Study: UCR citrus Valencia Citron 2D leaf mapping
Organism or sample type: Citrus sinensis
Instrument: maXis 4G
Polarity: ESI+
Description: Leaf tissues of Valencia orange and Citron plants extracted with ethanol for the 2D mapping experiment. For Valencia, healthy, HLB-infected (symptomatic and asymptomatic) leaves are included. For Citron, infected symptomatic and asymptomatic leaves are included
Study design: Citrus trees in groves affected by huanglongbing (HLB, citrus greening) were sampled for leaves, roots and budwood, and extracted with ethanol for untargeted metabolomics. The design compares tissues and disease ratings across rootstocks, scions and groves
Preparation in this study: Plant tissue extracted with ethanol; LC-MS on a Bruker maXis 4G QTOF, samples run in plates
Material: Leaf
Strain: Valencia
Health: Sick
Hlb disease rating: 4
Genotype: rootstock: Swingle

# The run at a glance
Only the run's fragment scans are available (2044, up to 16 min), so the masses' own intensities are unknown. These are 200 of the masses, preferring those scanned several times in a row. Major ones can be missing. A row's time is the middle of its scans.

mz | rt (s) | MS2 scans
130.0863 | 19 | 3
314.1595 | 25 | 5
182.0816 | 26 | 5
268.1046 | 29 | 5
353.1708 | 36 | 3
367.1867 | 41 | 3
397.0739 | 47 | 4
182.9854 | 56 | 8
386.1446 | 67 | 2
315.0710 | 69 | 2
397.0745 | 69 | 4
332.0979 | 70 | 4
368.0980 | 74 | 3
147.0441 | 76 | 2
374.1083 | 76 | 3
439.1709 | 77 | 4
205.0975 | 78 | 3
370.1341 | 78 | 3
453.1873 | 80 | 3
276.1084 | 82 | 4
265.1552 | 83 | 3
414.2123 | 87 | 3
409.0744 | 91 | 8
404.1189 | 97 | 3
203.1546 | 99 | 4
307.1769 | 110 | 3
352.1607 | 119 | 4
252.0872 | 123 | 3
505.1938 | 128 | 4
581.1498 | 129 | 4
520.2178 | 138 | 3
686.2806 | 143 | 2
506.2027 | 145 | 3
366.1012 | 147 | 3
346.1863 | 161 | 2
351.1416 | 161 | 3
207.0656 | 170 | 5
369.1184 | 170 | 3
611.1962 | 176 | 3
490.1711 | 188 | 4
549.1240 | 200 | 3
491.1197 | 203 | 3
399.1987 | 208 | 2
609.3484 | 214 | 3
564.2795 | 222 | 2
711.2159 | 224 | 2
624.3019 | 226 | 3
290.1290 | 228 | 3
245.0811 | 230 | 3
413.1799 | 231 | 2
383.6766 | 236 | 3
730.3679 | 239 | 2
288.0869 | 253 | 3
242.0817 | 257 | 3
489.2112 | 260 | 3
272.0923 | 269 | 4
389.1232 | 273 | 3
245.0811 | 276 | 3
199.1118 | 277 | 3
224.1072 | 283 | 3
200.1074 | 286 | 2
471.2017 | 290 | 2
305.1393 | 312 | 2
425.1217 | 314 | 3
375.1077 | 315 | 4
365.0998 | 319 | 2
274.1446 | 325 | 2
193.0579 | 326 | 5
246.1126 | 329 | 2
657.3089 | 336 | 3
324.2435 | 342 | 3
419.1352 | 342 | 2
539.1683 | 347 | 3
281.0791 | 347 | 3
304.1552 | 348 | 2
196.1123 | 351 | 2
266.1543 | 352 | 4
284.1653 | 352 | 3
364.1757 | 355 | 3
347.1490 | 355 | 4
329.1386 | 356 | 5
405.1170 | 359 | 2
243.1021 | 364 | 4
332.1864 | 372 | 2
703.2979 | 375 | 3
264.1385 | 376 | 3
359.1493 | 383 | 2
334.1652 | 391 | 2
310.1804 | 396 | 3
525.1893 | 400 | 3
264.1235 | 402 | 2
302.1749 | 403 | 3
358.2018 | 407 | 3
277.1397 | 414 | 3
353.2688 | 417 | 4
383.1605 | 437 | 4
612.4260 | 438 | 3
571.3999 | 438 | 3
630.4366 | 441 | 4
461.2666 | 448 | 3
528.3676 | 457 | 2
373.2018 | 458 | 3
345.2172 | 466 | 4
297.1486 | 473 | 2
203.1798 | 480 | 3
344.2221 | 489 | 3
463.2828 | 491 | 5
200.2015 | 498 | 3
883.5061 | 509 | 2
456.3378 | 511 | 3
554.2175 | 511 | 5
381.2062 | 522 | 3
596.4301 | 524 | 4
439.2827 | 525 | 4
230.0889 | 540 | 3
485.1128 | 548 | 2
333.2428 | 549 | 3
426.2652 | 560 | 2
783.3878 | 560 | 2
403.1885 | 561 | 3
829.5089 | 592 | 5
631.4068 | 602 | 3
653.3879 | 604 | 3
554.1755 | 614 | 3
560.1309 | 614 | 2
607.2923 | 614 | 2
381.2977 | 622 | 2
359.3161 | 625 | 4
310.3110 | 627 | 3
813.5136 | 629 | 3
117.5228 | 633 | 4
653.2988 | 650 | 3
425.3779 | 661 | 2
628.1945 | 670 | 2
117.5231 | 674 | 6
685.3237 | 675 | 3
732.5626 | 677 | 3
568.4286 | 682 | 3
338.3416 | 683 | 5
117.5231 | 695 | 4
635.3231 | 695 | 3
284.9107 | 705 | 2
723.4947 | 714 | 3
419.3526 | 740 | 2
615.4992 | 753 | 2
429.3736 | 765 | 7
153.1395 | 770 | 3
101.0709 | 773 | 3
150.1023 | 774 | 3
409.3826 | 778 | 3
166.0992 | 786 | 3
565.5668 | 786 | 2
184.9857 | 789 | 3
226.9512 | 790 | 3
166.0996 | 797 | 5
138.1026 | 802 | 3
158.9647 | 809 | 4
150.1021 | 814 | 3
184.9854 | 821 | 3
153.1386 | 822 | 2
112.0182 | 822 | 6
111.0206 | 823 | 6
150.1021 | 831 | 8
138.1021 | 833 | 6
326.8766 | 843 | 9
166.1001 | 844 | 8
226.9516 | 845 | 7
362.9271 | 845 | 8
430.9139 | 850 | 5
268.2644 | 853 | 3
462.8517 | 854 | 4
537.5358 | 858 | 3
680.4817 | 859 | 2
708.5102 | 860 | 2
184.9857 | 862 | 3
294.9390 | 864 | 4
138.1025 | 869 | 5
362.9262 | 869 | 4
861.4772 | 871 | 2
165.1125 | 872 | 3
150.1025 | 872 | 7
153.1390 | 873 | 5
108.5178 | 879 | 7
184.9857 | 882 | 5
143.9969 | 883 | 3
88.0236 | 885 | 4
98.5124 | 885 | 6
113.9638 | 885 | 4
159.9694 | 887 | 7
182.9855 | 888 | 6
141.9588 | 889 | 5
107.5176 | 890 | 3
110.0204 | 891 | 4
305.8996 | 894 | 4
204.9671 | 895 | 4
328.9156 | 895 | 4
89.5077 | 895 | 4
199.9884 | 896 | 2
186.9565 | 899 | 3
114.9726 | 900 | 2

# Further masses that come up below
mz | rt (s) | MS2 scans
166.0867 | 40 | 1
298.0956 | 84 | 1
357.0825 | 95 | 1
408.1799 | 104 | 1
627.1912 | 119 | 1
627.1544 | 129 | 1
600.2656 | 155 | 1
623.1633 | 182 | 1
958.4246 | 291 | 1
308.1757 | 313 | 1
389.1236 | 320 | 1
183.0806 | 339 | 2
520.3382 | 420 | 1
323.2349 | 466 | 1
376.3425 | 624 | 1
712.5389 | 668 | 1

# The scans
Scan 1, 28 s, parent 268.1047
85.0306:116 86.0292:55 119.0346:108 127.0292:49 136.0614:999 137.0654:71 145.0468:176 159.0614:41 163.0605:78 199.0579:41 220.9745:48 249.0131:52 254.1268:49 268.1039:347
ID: Tentatively Adenosine, Nc1ncnc2c1ncn2C1OC(CO)C(O)C1O or a related isomer (C10H13N5O4, [M+H]+). Estimated probability 0.55.
Chance of each structure for C10H13N5O4 [M+H]+:
  Adenosine, Nc1ncnc2c1ncn2C1OC(CO)C(O)C1O: 0.25
  2-(hydroxymethyl)-5-(2-imino-1H-purin-9-yl)oxolane-3,4-diol, N=c1nc2c(c[nH]1)ncn2C1OC(CO)C(O)C1O: 0.06
  none of these: 0.69
Peak formulas, by exact mass:
  136.0614 C5H6N5+
  268.1039 precursor

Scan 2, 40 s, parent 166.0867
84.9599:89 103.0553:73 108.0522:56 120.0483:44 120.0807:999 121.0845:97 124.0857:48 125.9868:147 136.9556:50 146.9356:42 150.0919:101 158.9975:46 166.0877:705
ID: [M+H]+ of C9H11NO2: Phenylalanine, NC(Cc1ccccc1)C(=O)O. A better scan would help confirm this. Estimated probability 0.92.
Chance of each structure for C9H11NO2 [M+H]+:
  Phenylalanine, NC(Cc1ccccc1)C(=O)O: 0.92
  none of these: 0.08
Peak formulas, by exact mass:
  103.0553 C8H7+
  120.0807 C8H10N+ phenylalanine immonium
  166.0877 precursor

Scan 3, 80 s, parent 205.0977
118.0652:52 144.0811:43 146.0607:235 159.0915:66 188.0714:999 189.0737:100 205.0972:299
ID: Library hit: Tryptophan; C11H12N2O2; [M+H]+; NC(Cc1c[nH]c2ccccc12)C(=O)O. Could also be O=C(O)CNCc1c[nH]c2ccccc12.
Peak formulas, by exact mass:
  118.0652 C8H8N+
  144.0811 C10H10N+
  146.0607 C9H8NO+
  159.0915 C10H11N2+
  188.0714 C11H10NO2+
  205.0972 precursor

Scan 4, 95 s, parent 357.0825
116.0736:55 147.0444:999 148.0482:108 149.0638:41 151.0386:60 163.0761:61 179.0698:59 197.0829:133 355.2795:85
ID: [M+H]+ of C15H16O10, probably Coumaroyl + C6H9O8, O=C(C=Cc1ccc(O)cc1)OC(C(=O)O)C(O)C(O)C(O)C(=O)O. A better scan would help confirm this. Estimated probability 0.75.
Chance of each structure for C15H16O10 [M+H]+:
  Coumaroyl + C6H9O8, O=C(C=Cc1ccc(O)cc1)OC(C(=O)O)C(O)C(O)C(O)C(=O)O: 0.75
  none of these: 0.25
Peak formulas, by exact mass:
  147.0444 C9H7O2+ coumaroyl acylium
  151.0386 C8H7O3+
  163.0761 C10H11O2+
  179.0698 C10H11O3+

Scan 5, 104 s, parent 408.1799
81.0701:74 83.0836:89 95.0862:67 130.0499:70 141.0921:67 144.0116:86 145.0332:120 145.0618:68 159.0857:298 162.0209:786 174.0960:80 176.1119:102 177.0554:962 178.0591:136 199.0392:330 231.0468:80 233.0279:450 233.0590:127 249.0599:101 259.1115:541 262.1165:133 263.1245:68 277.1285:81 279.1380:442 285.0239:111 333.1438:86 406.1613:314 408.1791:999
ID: Tentatively CCCC(CCO)SCC(NC(=O)CCC(N)C(=O)O)C(=O)NCC(=O)O or a related isomer (C16H29N3O7S, [M+H]+). Estimated probability 0.51.
Chance of each structure for C16H29N3O7S [M+H]+:
  CCCC(CCO)SCC(NC(=O)CCC(N)C(=O)O)C(=O)NCC(=O)O: 0.22
  none of these: 0.78
Peak formulas, by exact mass:
  81.0701 C6H9+
  95.0862 C7H11+
  130.0499 C5H8NO3+
  141.0921 C8H13O2+
  144.0116 C5H6NO2S+
  145.0618 C5H9N2O3+
  177.0554 C10H9O3+
  231.0468 C13H11O2S+
  233.0279 C6H7N3O7+•
  233.0590 C8H13N2O4S+
  249.0599 C7H11N3O7+•
  259.1115 C11H19N2O3S+
  263.1245 C10H19N2O6+
  277.1285 C12H21O7+
  279.1380 C11H23N2O4S+
  408.1791 precursor

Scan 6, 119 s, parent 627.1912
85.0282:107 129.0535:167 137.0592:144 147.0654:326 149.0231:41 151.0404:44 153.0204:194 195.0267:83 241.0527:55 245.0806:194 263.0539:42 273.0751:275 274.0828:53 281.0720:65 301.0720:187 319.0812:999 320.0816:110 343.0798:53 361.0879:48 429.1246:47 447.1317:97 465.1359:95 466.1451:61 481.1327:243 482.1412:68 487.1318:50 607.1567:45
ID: Tentatively COc1cc(C2Oc3cc(O)cc(O)c3C(=O)C2OC2OC(COC3OC(C)C(O)C(O)C3O)C(O)C(O)C2O)ccc1O or a related isomer (C28H34O16, [M+H]+). Estimated probability 0.52. Likely class: Flavonoids.
Chance of each structure for C28H34O16 [M+H]+:
  COc1cc(C2Oc3cc(O)cc(O)c3C(=O)C2OC2OC(COC3OC(C)C(O)C(O)C3O)C(O)C(O)C2O)ccc1O: 0.08
  COc1ccc(C2Oc3cc(OC4OC(CO)C(O)C(O)C4OC4OC(C)C(O)C(O)C4O)cc(O)c3C(=O)C2O)cc1O: 0.07
  none of these: 0.85
Peak formulas, by exact mass:
  85.0282 C4H5O2+
  137.0592 C8H9O2+
  147.0654 C6H11O4+
  149.0231 C8H5O3+
  245.0806 C14H13O4+
  301.0720 C16H13O6+
  319.0812 C16H15O7+
  429.1246 C15H25O14+
  487.1318 C17H27O16+

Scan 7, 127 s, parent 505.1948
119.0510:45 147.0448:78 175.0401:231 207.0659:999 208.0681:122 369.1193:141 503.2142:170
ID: Tentatively COc1cc(C=CC(=O)OCC2OC(OCC(O)C(C)(O)CO)C(O)C(O)C2O)cc(OC)c1O or a related isomer (C22H32O13, [M+H]+). Estimated probability 0.51.
Chance of each structure for C22H32O13 [M+H]+:
  COc1cc(C=CC(=O)OCC2OC(OCC(O)C(C)(O)CO)C(O)C(O)C2O)cc(OC)c1O: 0.25
  COc1cc(C=CC(=O)OCC2OC(OCC(C)(O)C(O)CO)C(O)C(O)C2O)cc(OC)c1O: 0.10
  none of these: 0.65
Peak formulas, by exact mass:
  147.0448 C9H7O2+
  175.0401 C10H7O3+
  207.0659 C11H11O4+
  369.1193 C17H21O9+

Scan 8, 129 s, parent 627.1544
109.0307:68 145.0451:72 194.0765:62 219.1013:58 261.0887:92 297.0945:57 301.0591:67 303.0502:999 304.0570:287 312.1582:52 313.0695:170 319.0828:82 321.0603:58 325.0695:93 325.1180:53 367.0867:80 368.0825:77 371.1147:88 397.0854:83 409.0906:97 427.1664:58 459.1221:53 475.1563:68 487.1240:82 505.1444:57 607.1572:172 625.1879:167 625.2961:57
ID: Tentatively Quercetin-3,4'-O-di-beta-glucoside, O=c1c(OC2OC(CO)C(O)C(O)C2O)c(-c2ccc(OC3OC(CO)C(O)C(O)C3O)c(O)c2)oc2cc(O)cc(O)c12 or a related isomer (C27H30O17, [M+H]+). Estimated probability 0.58.
Peak formulas, by exact mass:
  219.1013 C13H15O3+
  303.0502 C15H11O7+
  319.0828 C16H15O7+
  321.0603 C15H13O8+
  367.0867 C13H19O12+
  487.1240 C24H23O11+

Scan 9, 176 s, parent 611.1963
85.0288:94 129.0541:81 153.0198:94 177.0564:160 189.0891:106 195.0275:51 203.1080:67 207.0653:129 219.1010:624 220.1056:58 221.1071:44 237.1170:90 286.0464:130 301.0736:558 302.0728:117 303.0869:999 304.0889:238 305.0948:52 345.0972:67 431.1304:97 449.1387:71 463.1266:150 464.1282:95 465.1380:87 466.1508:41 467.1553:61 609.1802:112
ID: Likely Hesperidin, COc1ccc(C2CC(=O)c3c(O)cc(OC4OC(COC5OC(C)C(O)C(O)C5O)C(O)C(O)C4O)cc3O2)cc1O or a close isomer (C28H34O15, [M+H]+). Estimated probability 0.78.
Chance of each structure for C28H34O15 [M+H]+:
  Hesperidin, COc1ccc(C2CC(=O)c3c(O)cc(OC4OC(COC5OC(C)C(O)C(O)C5O)C(O)C(O)C4O)cc3O2)cc1O: 0.33
  Neohesperidin, COc1ccc(C2CC(=O)c3c(O)cc(OC4OC(CO)C(O)C(O)C4OC4OC(C)C(O)C(O)C4O)cc3O2)cc1O: 0.04
  Clematin, COc1cc(C2CC(=O)c3c(O)cc(OC4OC(COC5OC(C)C(O)C(O)C5O)C(O)C(O)C4O)cc3O2)ccc1O: 0.04
  COc1ccc(C=CC(=O)c2c(O)cc(OC3OC(CO)C(O)C(O)C3OC3OC(C)C(O)C(O)C3O)cc2O)cc1O: 0.04
  none of these: 0.55
Peak formulas, by exact mass:
  85.0288 C4H5O2+
  129.0541 C6H9O3+
  207.0653 C11H11O4+
  219.1010 C13H15O3+
  303.0869 C16H15O6+
  345.0972 C18H17O7+
  467.1553 C22H27O11+

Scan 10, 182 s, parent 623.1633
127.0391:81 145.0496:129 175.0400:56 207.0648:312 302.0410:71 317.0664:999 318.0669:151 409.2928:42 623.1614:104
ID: Tentatively COc1cc(-c2oc3cc(O)cc(O)c3c(=O)c2OC2OC(COC(=O)CC(C)(O)CC(=O)O)C(O)C(O)C2O)ccc1O or a related isomer (C28H30O16, [M+H]+). Estimated probability 0.52.
Chance of each structure for C28H30O16 [M+H]+:
  COc1cc(-c2oc3cc(O)cc(O)c3c(=O)c2OC2OC(COC(=O)CC(C)(O)CC(=O)O)C(O)C(O)C2O)ccc1O: 0.23
  none of these: 0.77
Peak formulas, by exact mass:
  127.0391 C6H7O3+
  145.0496 C6H9O4+
  175.0400 C10H7O3+
  207.0648 C11H11O4+
  317.0664 C16H13O7+
  623.1614 precursor

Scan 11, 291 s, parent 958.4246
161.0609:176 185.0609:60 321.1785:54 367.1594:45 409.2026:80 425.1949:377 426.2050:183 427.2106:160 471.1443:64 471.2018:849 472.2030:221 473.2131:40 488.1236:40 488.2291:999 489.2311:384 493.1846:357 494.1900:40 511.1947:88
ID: Tentatively Limonin, CC1(C)OC2CC(=O)OCC23C1CC(=O)C1(C)C3CCC2(C)C(c3ccoc3)OC(=O)C3OC321 (C26H30O8, [2M+NH4]+). This ion alone may not settle the call. Estimated probability 0.52.
Peak formulas, by exact mass:
  161.0609 C10H9O2+
  185.0609 C12H9O2+
  367.1594 C15H27O10+
  409.2026 C25H29O5+
  426.2050 C25H30O6+•
  471.1443 C28H23O7+
  471.2018 C26H31O8+
  473.2131 C33H29O3+
  488.2291 C26H34NO8+
  493.1846 C38H23N+•

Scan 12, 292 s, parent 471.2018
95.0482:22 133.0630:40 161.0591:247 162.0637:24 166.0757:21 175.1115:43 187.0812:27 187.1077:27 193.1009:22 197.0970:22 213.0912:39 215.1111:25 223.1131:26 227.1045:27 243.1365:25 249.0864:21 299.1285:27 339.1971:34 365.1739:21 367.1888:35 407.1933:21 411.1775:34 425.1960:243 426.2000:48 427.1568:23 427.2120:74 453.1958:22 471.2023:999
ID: Comes out with scan 11, and the two masses fit one molecule, C26H30O8, as [2M+NH4]+ there and [M+H]+ here. Likely Limonin, CC1(C)OC2CC(=O)OCC23C1CC(=O)C1(C)C3CCC2(C)C(c3ccoc3)OC(=O)C3OC321 or a close isomer (C26H30O8, [M+H]+). Estimated probability 0.90.
Chance of each structure for C26H30O8 [M+H]+:
  Limonin, CC1(C)OC2CC(=O)OCC23C1CC(=O)C1(C)C3CCC2(C)C(c3ccoc3)OC(=O)C3OC321: 0.34
  CC1(C)OC2CC(=O)OCC23C1CC(=O)C1(C)C3CCC2(C)C(c3ccco3)OC(=O)C3OC321: 0.15
  CC1(O)CC2CC(=O)OCC23C1CC(=O)C1(C)C3CCC2(C)C(c3ccoc3)OC(=O)C3OC321: 0.04
  CC1(C)OC2CC(=O)OCC23C1C(=O)CC1(C)C3CCC2(C)C(c3ccoc3)OC(=O)C3OC321: 0.03
  none of these: 0.44
Peak formulas, by exact mass:
  161.0591 C10H9O2+
  175.1115 C12H15O+
  193.1009 C15H13+
  197.0970 C14H13O+
  213.0912 C14H13O2+
  223.1131 C16H15O+
  299.1285 C18H19O4+
  339.1971 C22H27O3+
  425.1960 C25H29O6+
  427.2120 C25H31O6+
  471.2023 precursor

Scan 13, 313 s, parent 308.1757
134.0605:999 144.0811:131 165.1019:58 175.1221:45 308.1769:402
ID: [M+H]+ of C19H21N3O, probably Evodiamide, CNc1ccccc1C(=O)N(C)CCc1c[nH]c2ccccc12. Estimated probability 0.74.
Chance of each structure for C19H21N3O [M+H]+:
  Evodiamide, CNc1ccccc1C(=O)N(C)CCc1c[nH]c2ccccc12: 0.74
  none of these: 0.26
Peak formulas, by exact mass:
  134.0605 C8H8NO+
  144.0811 C10H10N+
  165.1019 C9H13N2O+
  308.1769 precursor

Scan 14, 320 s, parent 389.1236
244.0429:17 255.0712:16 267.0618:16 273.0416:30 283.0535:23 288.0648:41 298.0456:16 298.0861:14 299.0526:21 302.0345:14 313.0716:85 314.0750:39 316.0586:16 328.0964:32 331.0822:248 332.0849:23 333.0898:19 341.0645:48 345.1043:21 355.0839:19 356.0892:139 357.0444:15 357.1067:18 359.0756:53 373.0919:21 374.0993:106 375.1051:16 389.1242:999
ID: [M+H]+ of C20H20O8: Artemetin, COc1ccc(-c2oc3cc(OC)c(OC)c(O)c3c(=O)c2OC)cc1OC, or an isomer much like it. Estimated probability 0.95.
Chance of each structure for C20H20O8 [M+H]+:
  Artemetin, COc1ccc(-c2oc3cc(OC)c(OC)c(O)c3c(=O)c2OC)cc1OC: 0.21
  none of these: 0.79
Peak formulas, by exact mass:
  313.0716 C17H13O6+
  331.0822 C17H15O7+
  356.0892 C19H16O7+•
  359.0756 C18H15O8+
  373.0919 C19H17O8+
  374.0993 C19H18O8+•
  389.1242 precursor

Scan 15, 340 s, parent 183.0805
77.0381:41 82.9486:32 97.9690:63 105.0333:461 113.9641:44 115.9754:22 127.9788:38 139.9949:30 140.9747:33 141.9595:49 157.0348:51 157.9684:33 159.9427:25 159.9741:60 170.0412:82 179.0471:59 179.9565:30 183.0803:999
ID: [M+H]+ of C13H10O, probably Benzophenone, O=C(c1ccccc1)c1ccccc1. Estimated probability 0.87.
Chance of each structure for C13H10O [M+H]+:
  Benzophenone, O=C(c1ccccc1)c1ccccc1: 0.87
  none of these: 0.13
Peak formulas, by exact mass:
  77.0381 C6H5+ phenyl
  105.0333 C7H5O+ benzoyl
  183.0803 precursor

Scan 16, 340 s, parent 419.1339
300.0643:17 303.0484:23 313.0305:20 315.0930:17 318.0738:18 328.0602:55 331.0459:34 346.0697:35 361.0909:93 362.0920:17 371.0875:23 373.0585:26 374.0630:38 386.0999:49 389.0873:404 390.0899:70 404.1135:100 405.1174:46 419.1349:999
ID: Tentatively 7-Hydroxy-3,3',4',5,6,8-hexamethoxyflavone, COc1ccc(-c2oc3c(OC)c(O)c(OC)c(OC)c3c(=O)c2OC)cc1OC or a related isomer (C21H22O9, [M+H]+). Estimated probability 0.52.
Peak formulas, by exact mass:
  331.0459 C16H11O8+
  386.0999 C20H18O8+•
  389.0873 C19H17O9+
  419.1349 precursor

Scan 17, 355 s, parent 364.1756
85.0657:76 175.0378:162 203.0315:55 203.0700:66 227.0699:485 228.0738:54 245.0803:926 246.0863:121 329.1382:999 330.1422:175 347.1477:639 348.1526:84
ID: Tentatively CC(C)CC(=O)OC1C(O)c2c(ccc3ccc(=O)oc23)OC1(C)C or a related isomer (C19H22O6, [M+NH4]+). Estimated probability 0.51. Likely class: Coumarins and derivatives.
Chance of each structure for C19H22O6 [M+NH4]+:
  CC(C)CC(=O)OC1C(O)c2c(ccc3ccc(=O)oc23)OC1(C)C: 0.34
  CC(C)CC(=O)OC1c2c(ccc3ccc(=O)oc23)OC(C)(C)C1O: 0.08
  CCC(C)C(=O)OC1C(O)c2c(ccc3ccc(=O)oc23)OC1(C)C: 0.06
  CCC(C)C(=O)OC1c2c(ccc3ccc(=O)oc23)OC(C)(C)C1O: 0.03
  none of these: 0.49
Peak formulas, by exact mass:
  85.0657 C5H9O+
  203.0700 C12H11O3+
  245.0803 C14H13O4+
  329.1382 C19H21O5+

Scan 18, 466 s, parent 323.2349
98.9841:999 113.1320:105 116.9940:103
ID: Tentatively Bis(2-ethylhexyl) phosphate, CCCCC(CC)COP(=O)(O)OCC(CC)CCCC (C16H35O4P, [M+H]+). Estimated probability 0.62.
Chance of each structure for C16H35O4P [M+H]+:
  Bis(2-ethylhexyl) phosphate, CCCCC(CC)COP(=O)(O)OCC(CC)CCCC: 0.62
  none of these: 0.38
Peak formulas, by exact mass:
  98.9841 H4O4P+
  113.1320 C8H17+

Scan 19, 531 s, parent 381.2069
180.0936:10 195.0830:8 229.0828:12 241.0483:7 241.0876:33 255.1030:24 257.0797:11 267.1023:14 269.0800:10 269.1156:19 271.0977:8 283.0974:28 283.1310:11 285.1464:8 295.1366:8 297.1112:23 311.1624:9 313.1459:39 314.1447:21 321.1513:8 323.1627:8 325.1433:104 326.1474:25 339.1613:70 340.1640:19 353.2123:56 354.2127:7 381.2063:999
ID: Tentatively Clausarin, C=CC(C)(C)c1cc2c(O)c3c(c(C(C)(C)C=C)c2oc1=O)OC(C)(C)C=C3 or a related isomer (C24H28O4, [M+H]+).

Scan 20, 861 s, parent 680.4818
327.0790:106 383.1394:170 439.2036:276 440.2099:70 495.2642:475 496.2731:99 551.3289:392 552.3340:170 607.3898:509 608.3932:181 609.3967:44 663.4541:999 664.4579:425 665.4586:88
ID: [M+NH4]+ of C42H63O4P, probably Tris(2,4-di-tert-butylphenyl)phosphate, CC(C)(C)c1ccc(OP(=O)(Oc2ccc(C(C)(C)C)cc2C(C)(C)C)Oc2ccc(C(C)(C)C)cc2C(C)(C)C)c(C(C)(C)C)c1.

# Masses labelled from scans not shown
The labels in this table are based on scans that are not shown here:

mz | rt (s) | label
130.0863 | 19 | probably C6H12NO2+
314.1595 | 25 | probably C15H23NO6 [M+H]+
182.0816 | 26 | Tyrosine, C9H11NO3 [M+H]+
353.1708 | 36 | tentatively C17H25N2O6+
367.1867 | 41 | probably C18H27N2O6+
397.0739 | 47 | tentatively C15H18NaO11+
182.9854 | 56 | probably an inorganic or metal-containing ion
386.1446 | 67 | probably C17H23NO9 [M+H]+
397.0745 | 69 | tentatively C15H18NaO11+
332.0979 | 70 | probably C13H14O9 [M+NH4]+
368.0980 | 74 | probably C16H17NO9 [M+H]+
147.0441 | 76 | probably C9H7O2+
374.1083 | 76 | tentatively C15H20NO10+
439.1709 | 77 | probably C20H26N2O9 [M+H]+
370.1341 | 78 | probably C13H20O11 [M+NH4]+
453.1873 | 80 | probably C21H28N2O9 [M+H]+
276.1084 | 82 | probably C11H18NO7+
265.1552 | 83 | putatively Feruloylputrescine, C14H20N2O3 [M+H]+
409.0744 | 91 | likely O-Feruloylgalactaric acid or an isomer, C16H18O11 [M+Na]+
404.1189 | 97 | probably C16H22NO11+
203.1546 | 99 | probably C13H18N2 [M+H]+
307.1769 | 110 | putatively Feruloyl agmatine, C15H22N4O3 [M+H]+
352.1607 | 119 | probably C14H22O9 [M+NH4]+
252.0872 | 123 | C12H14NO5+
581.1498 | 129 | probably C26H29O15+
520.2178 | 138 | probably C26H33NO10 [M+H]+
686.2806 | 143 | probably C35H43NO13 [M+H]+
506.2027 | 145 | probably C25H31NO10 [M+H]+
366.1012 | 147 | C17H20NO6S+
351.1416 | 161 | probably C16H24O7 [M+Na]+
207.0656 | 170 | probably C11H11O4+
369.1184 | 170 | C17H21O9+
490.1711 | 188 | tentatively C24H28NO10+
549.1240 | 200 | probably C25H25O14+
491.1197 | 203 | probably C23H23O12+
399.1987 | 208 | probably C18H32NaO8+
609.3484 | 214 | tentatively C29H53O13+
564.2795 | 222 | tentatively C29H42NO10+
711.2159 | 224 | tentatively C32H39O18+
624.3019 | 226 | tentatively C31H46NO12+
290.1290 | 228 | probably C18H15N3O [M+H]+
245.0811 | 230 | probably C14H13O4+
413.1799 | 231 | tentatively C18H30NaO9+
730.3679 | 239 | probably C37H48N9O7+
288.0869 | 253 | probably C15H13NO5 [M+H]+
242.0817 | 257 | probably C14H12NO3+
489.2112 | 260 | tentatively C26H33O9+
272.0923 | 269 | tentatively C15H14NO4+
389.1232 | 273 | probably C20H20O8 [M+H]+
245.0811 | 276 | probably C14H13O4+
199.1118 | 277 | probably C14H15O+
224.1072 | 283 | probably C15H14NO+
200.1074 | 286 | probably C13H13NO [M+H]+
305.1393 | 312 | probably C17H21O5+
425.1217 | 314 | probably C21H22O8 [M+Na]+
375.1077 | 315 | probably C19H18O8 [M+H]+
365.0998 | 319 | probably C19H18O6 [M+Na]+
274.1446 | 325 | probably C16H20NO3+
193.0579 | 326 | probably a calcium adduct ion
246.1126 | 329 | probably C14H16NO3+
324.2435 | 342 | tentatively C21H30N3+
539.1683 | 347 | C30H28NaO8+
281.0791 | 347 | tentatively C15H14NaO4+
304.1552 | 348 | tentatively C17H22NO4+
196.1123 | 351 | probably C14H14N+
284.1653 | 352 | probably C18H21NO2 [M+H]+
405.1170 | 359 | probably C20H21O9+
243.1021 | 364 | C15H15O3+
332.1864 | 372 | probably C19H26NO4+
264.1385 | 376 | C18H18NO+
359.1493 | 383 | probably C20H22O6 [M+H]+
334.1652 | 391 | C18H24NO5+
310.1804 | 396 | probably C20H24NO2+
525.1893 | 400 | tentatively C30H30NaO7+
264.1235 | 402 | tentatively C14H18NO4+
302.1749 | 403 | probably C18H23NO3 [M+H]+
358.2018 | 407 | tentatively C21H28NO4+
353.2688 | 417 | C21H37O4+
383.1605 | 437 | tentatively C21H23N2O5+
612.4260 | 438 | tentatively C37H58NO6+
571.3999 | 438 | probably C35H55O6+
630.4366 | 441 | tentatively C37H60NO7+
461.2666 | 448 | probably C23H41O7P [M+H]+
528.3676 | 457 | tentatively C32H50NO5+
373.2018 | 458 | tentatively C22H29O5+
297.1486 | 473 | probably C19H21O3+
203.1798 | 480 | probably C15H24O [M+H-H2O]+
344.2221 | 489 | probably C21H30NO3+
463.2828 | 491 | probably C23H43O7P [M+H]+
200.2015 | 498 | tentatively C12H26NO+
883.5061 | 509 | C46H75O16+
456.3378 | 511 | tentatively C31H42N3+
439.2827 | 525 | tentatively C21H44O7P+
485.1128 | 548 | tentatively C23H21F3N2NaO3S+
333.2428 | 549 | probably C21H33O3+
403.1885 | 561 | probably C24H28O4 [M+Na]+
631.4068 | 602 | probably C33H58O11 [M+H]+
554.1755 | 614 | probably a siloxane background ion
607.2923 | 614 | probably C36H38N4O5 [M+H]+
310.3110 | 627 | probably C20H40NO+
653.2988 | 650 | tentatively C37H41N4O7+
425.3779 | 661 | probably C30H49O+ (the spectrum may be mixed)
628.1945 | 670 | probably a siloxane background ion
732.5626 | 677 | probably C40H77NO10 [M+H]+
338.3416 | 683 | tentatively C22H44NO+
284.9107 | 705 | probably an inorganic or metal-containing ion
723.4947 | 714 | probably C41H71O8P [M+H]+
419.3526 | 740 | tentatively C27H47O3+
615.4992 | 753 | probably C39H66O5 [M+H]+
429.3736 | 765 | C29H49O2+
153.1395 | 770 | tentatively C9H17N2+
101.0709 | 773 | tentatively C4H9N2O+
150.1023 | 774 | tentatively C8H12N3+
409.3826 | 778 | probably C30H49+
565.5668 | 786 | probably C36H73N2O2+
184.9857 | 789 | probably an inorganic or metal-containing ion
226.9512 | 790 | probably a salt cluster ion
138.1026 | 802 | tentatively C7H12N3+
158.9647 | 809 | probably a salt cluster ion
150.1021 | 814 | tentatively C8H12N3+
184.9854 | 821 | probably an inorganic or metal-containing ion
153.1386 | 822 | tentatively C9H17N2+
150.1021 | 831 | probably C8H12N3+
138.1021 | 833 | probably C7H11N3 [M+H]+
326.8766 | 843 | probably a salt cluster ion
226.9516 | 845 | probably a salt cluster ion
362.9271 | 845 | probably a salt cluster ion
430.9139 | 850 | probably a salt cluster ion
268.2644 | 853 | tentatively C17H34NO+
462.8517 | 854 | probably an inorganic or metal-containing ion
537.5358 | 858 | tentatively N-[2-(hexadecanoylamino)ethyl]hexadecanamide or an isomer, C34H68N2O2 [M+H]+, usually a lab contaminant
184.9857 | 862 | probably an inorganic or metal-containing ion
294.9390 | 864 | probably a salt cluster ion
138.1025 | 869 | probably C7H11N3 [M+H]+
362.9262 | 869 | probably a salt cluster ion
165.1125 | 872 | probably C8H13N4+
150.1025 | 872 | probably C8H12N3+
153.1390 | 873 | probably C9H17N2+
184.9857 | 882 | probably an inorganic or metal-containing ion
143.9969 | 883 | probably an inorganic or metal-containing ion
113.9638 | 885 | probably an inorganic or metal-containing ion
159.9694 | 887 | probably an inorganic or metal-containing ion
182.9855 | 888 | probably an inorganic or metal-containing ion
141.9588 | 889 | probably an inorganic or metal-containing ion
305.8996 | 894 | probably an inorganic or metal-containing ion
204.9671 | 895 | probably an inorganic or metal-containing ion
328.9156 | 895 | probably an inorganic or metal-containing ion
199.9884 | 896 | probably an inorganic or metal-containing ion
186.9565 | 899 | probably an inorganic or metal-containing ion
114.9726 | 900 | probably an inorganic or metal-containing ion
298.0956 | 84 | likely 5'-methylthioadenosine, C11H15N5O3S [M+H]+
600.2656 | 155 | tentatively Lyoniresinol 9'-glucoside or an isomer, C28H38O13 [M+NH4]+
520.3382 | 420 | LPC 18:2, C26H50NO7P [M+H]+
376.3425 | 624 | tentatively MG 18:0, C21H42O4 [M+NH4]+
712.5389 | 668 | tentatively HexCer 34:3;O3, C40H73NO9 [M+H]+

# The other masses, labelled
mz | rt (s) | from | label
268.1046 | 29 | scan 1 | tentatively Adenosine or an isomer, C10H13N5O4 [M+H]+
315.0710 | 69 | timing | probably [M+H]+ of the molecule that gives 332.0979 (C13H14O9)
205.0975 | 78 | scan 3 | putatively Tryptophan or an isomer, C11H12N2O2 [M+H]+
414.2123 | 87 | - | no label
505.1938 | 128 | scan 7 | tentatively COc1cc(C=CC(=O)OCC2OC(OCC(O)C(C)(O)CO)C(O)C(O)C2O)cc(OC)c1O or an isomer, C22H32O13 [M+H]+
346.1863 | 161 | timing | probably [M+NH4]+ of the molecule that gives 351.1416 (C16H24O7)
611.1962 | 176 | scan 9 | likely Hesperidin or an isomer, C28H34O15 [M+H]+
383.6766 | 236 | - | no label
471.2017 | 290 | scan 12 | likely Limonin or an isomer, C26H30O8 [M+H]+
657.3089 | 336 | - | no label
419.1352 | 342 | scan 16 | tentatively 7-Hydroxy-3,3',4',5,6,8-hexamethoxyflavone or an isomer, C21H22O9 [M+H]+
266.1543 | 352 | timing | probably [M+H-H2O]+ of the molecule that gives 284.1653 (C18H21NO2)
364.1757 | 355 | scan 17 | tentatively CC(C)CC(=O)OC1C(O)c2c(ccc3ccc(=O)oc23)OC1(C)C or an isomer, C19H22O6 [M+NH4]+
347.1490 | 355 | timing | probably [M+H]+ of the molecule that gives 364.1757 (C19H22O6)
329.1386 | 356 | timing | probably [M+H-H2O]+ of the molecule that gives 364.1757 (C19H22O6)
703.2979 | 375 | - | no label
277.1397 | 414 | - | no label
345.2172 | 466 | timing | probably [M+Na]+ of the molecule that gives 323.2349 (tentatively Bis(2-ethylhexyl) phosphate), usually a lab contaminant
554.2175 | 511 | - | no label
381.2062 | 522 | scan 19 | tentatively Clausarin or an isomer, C24H28O4 [M+H]+
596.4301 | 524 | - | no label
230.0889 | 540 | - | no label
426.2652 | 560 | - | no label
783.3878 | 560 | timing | probably [2M+Na]+ of the molecule that gives 403.1885 (C24H28O4)
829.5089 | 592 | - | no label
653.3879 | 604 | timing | probably [M+Na]+ of the molecule that gives 631.4068 (C33H58O11)
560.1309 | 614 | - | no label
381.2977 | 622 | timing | probably [M+Na]+ of the molecule that gives 376.3425 (tentatively MG 18:0)
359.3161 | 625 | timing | probably [M+H]+ of the molecule that gives 376.3425 (tentatively MG 18:0)
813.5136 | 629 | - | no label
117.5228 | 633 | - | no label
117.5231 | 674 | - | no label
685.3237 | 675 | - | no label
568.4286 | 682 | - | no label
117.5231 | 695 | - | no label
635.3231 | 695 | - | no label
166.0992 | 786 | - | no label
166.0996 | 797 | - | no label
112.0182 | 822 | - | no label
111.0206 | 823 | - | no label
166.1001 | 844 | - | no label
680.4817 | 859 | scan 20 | likely Tris(2,4-di-tert-butylphenyl)phosphate, C42H63O4P [M+NH4]+, usually a lab contaminant
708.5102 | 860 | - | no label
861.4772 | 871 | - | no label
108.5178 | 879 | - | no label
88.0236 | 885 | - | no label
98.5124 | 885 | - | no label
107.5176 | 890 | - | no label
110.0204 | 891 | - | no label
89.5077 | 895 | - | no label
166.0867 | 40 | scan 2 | likely Phenylalanine, C9H11NO2 [M+H]+
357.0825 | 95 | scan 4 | likely Coumaroyl + C6H9O8, C15H16O10 [M+H]+
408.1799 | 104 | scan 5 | tentatively CCCC(CCO)SCC(NC(=O)CCC(N)C(=O)O)C(=O)NCC(=O)O or an isomer, C16H29N3O7S [M+H]+
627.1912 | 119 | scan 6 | tentatively COc1cc(C2Oc3cc(O)cc(O)c3C(=O)C2OC2OC(COC3OC(C)C(O)C(O)C3O)C(O)C(O)C2O)ccc1O or an isomer, C28H34O16 [M+H]+
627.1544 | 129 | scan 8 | tentatively Quercetin-3,4'-O-di-beta-glucoside or an isomer, C27H30O17 [M+H]+
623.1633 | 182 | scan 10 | tentatively COc1cc(-c2oc3cc(O)cc(O)c3c(=O)c2OC2OC(COC(=O)CC(C)(O)CC(=O)O)C(O)C(O)C2O)ccc1O or an isomer, C28H30O16 [M+H]+
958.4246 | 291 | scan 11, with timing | probably [2M+NH4]+ of the molecule that gives 471.2017 (likely Limonin or an isomer)
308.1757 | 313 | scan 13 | likely Evodiamide, C19H21N3O [M+H]+
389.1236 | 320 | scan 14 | Artemetin or an isomer, C20H20O8 [M+H]+
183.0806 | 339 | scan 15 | likely Benzophenone, C13H10O [M+H]+, usually a lab contaminant
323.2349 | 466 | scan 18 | tentatively Bis(2-ethylhexyl) phosphate, C16H35O4P [M+H]+, usually a lab contaminant

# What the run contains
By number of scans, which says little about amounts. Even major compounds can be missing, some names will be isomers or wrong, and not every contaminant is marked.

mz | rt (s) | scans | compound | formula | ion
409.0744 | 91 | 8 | likely O-Feruloylgalactaric acid or an isomer | C16H18O11 | [M+Na]+
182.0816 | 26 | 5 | Tyrosine | C9H11NO3 | [M+H]+
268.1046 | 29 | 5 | tentatively Adenosine or an isomer | C10H13N5O4 | [M+H]+
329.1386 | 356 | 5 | tentatively CC(C)CC(=O)OC1C(O)c2c(ccc3ccc(=O)oc23)OC1(C)C or an isomer | C19H22O6 | probably [M+H-H2O]+
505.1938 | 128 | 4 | tentatively COc1cc(C=CC(=O)OCC2OC(OCC(O)C(C)(O)CO)C(O)C(O)C2O)cc(OC)c1O or an isomer | C22H32O13 | [M+H]+
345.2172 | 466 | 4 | tentatively Bis(2-ethylhexyl) phosphate, usually a lab contaminant | C16H35O4P | probably [M+Na]+
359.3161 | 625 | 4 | tentatively MG 18:0 | C21H42O4 | probably [M+H]+
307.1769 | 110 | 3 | putatively Feruloyl agmatine | C15H22N4O3 | [M+H]+
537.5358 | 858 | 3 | tentatively N-[2-(hexadecanoylamino)ethyl]hexadecanamide or an isomer, usually a lab contaminant | C34H68N2O2 | [M+H]+
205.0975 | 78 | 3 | putatively Tryptophan or an isomer | C11H12N2O2 | [M+H]+
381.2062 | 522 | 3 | tentatively Clausarin or an isomer | C24H28O4 | [M+H]+
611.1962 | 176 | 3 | likely Hesperidin or an isomer | C28H34O15 | [M+H]+
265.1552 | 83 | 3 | putatively Feruloylputrescine | C14H20N2O3 | [M+H]+
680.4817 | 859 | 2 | likely Tris(2,4-di-tert-butylphenyl)phosphate, usually a lab contaminant | C42H63O4P | [M+NH4]+
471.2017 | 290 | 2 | likely Limonin or an isomer | C26H30O8 | [M+H]+
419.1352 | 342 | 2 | tentatively 7-Hydroxy-3,3',4',5,6,8-hexamethoxyflavone or an isomer | C21H22O9 | [M+H]+
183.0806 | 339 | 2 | likely Benzophenone, usually a lab contaminant | C13H10O | [M+H]+
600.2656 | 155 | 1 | tentatively Lyoniresinol 9'-glucoside or an isomer | C28H38O13 | [M+NH4]+
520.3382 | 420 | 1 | LPC 18:2 | C26H50NO7P | [M+H]+
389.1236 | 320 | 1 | Artemetin or an isomer | C20H20O8 | [M+H]+
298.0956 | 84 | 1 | likely 5'-methylthioadenosine | C11H15N5O3S | [M+H]+
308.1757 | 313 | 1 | likely Evodiamide | C19H21N3O | [M+H]+
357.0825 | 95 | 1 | likely Coumaroyl + C6H9O8 | C15H16O10 | [M+H]+
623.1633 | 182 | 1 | tentatively COc1cc(-c2oc3cc(O)cc(O)c3c(=O)c2OC2OC(COC(=O)CC(C)(O)CC(=O)O)C(O)C(O)C2O)ccc1O or an isomer | C28H30O16 | [M+H]+
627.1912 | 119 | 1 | tentatively COc1cc(C2Oc3cc(O)cc(O)c3C(=O)C2OC2OC(COC3OC(C)C(O)C(O)C3O)C(O)C(O)C2O)ccc1O or an isomer | C28H34O16 | [M+H]+
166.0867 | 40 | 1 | likely Phenylalanine | C9H11NO2 | [M+H]+
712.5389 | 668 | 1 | tentatively HexCer 34:3;O3 | C40H73NO9 | [M+H]+
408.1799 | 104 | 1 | tentatively CCCC(CCO)SCC(NC(=O)CCC(N)C(=O)O)C(=O)NCC(=O)O or an isomer | C16H29N3O7S | [M+H]+
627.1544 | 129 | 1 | tentatively Quercetin-3,4'-O-di-beta-glucoside or an isomer | C27H30O17 | [M+H]+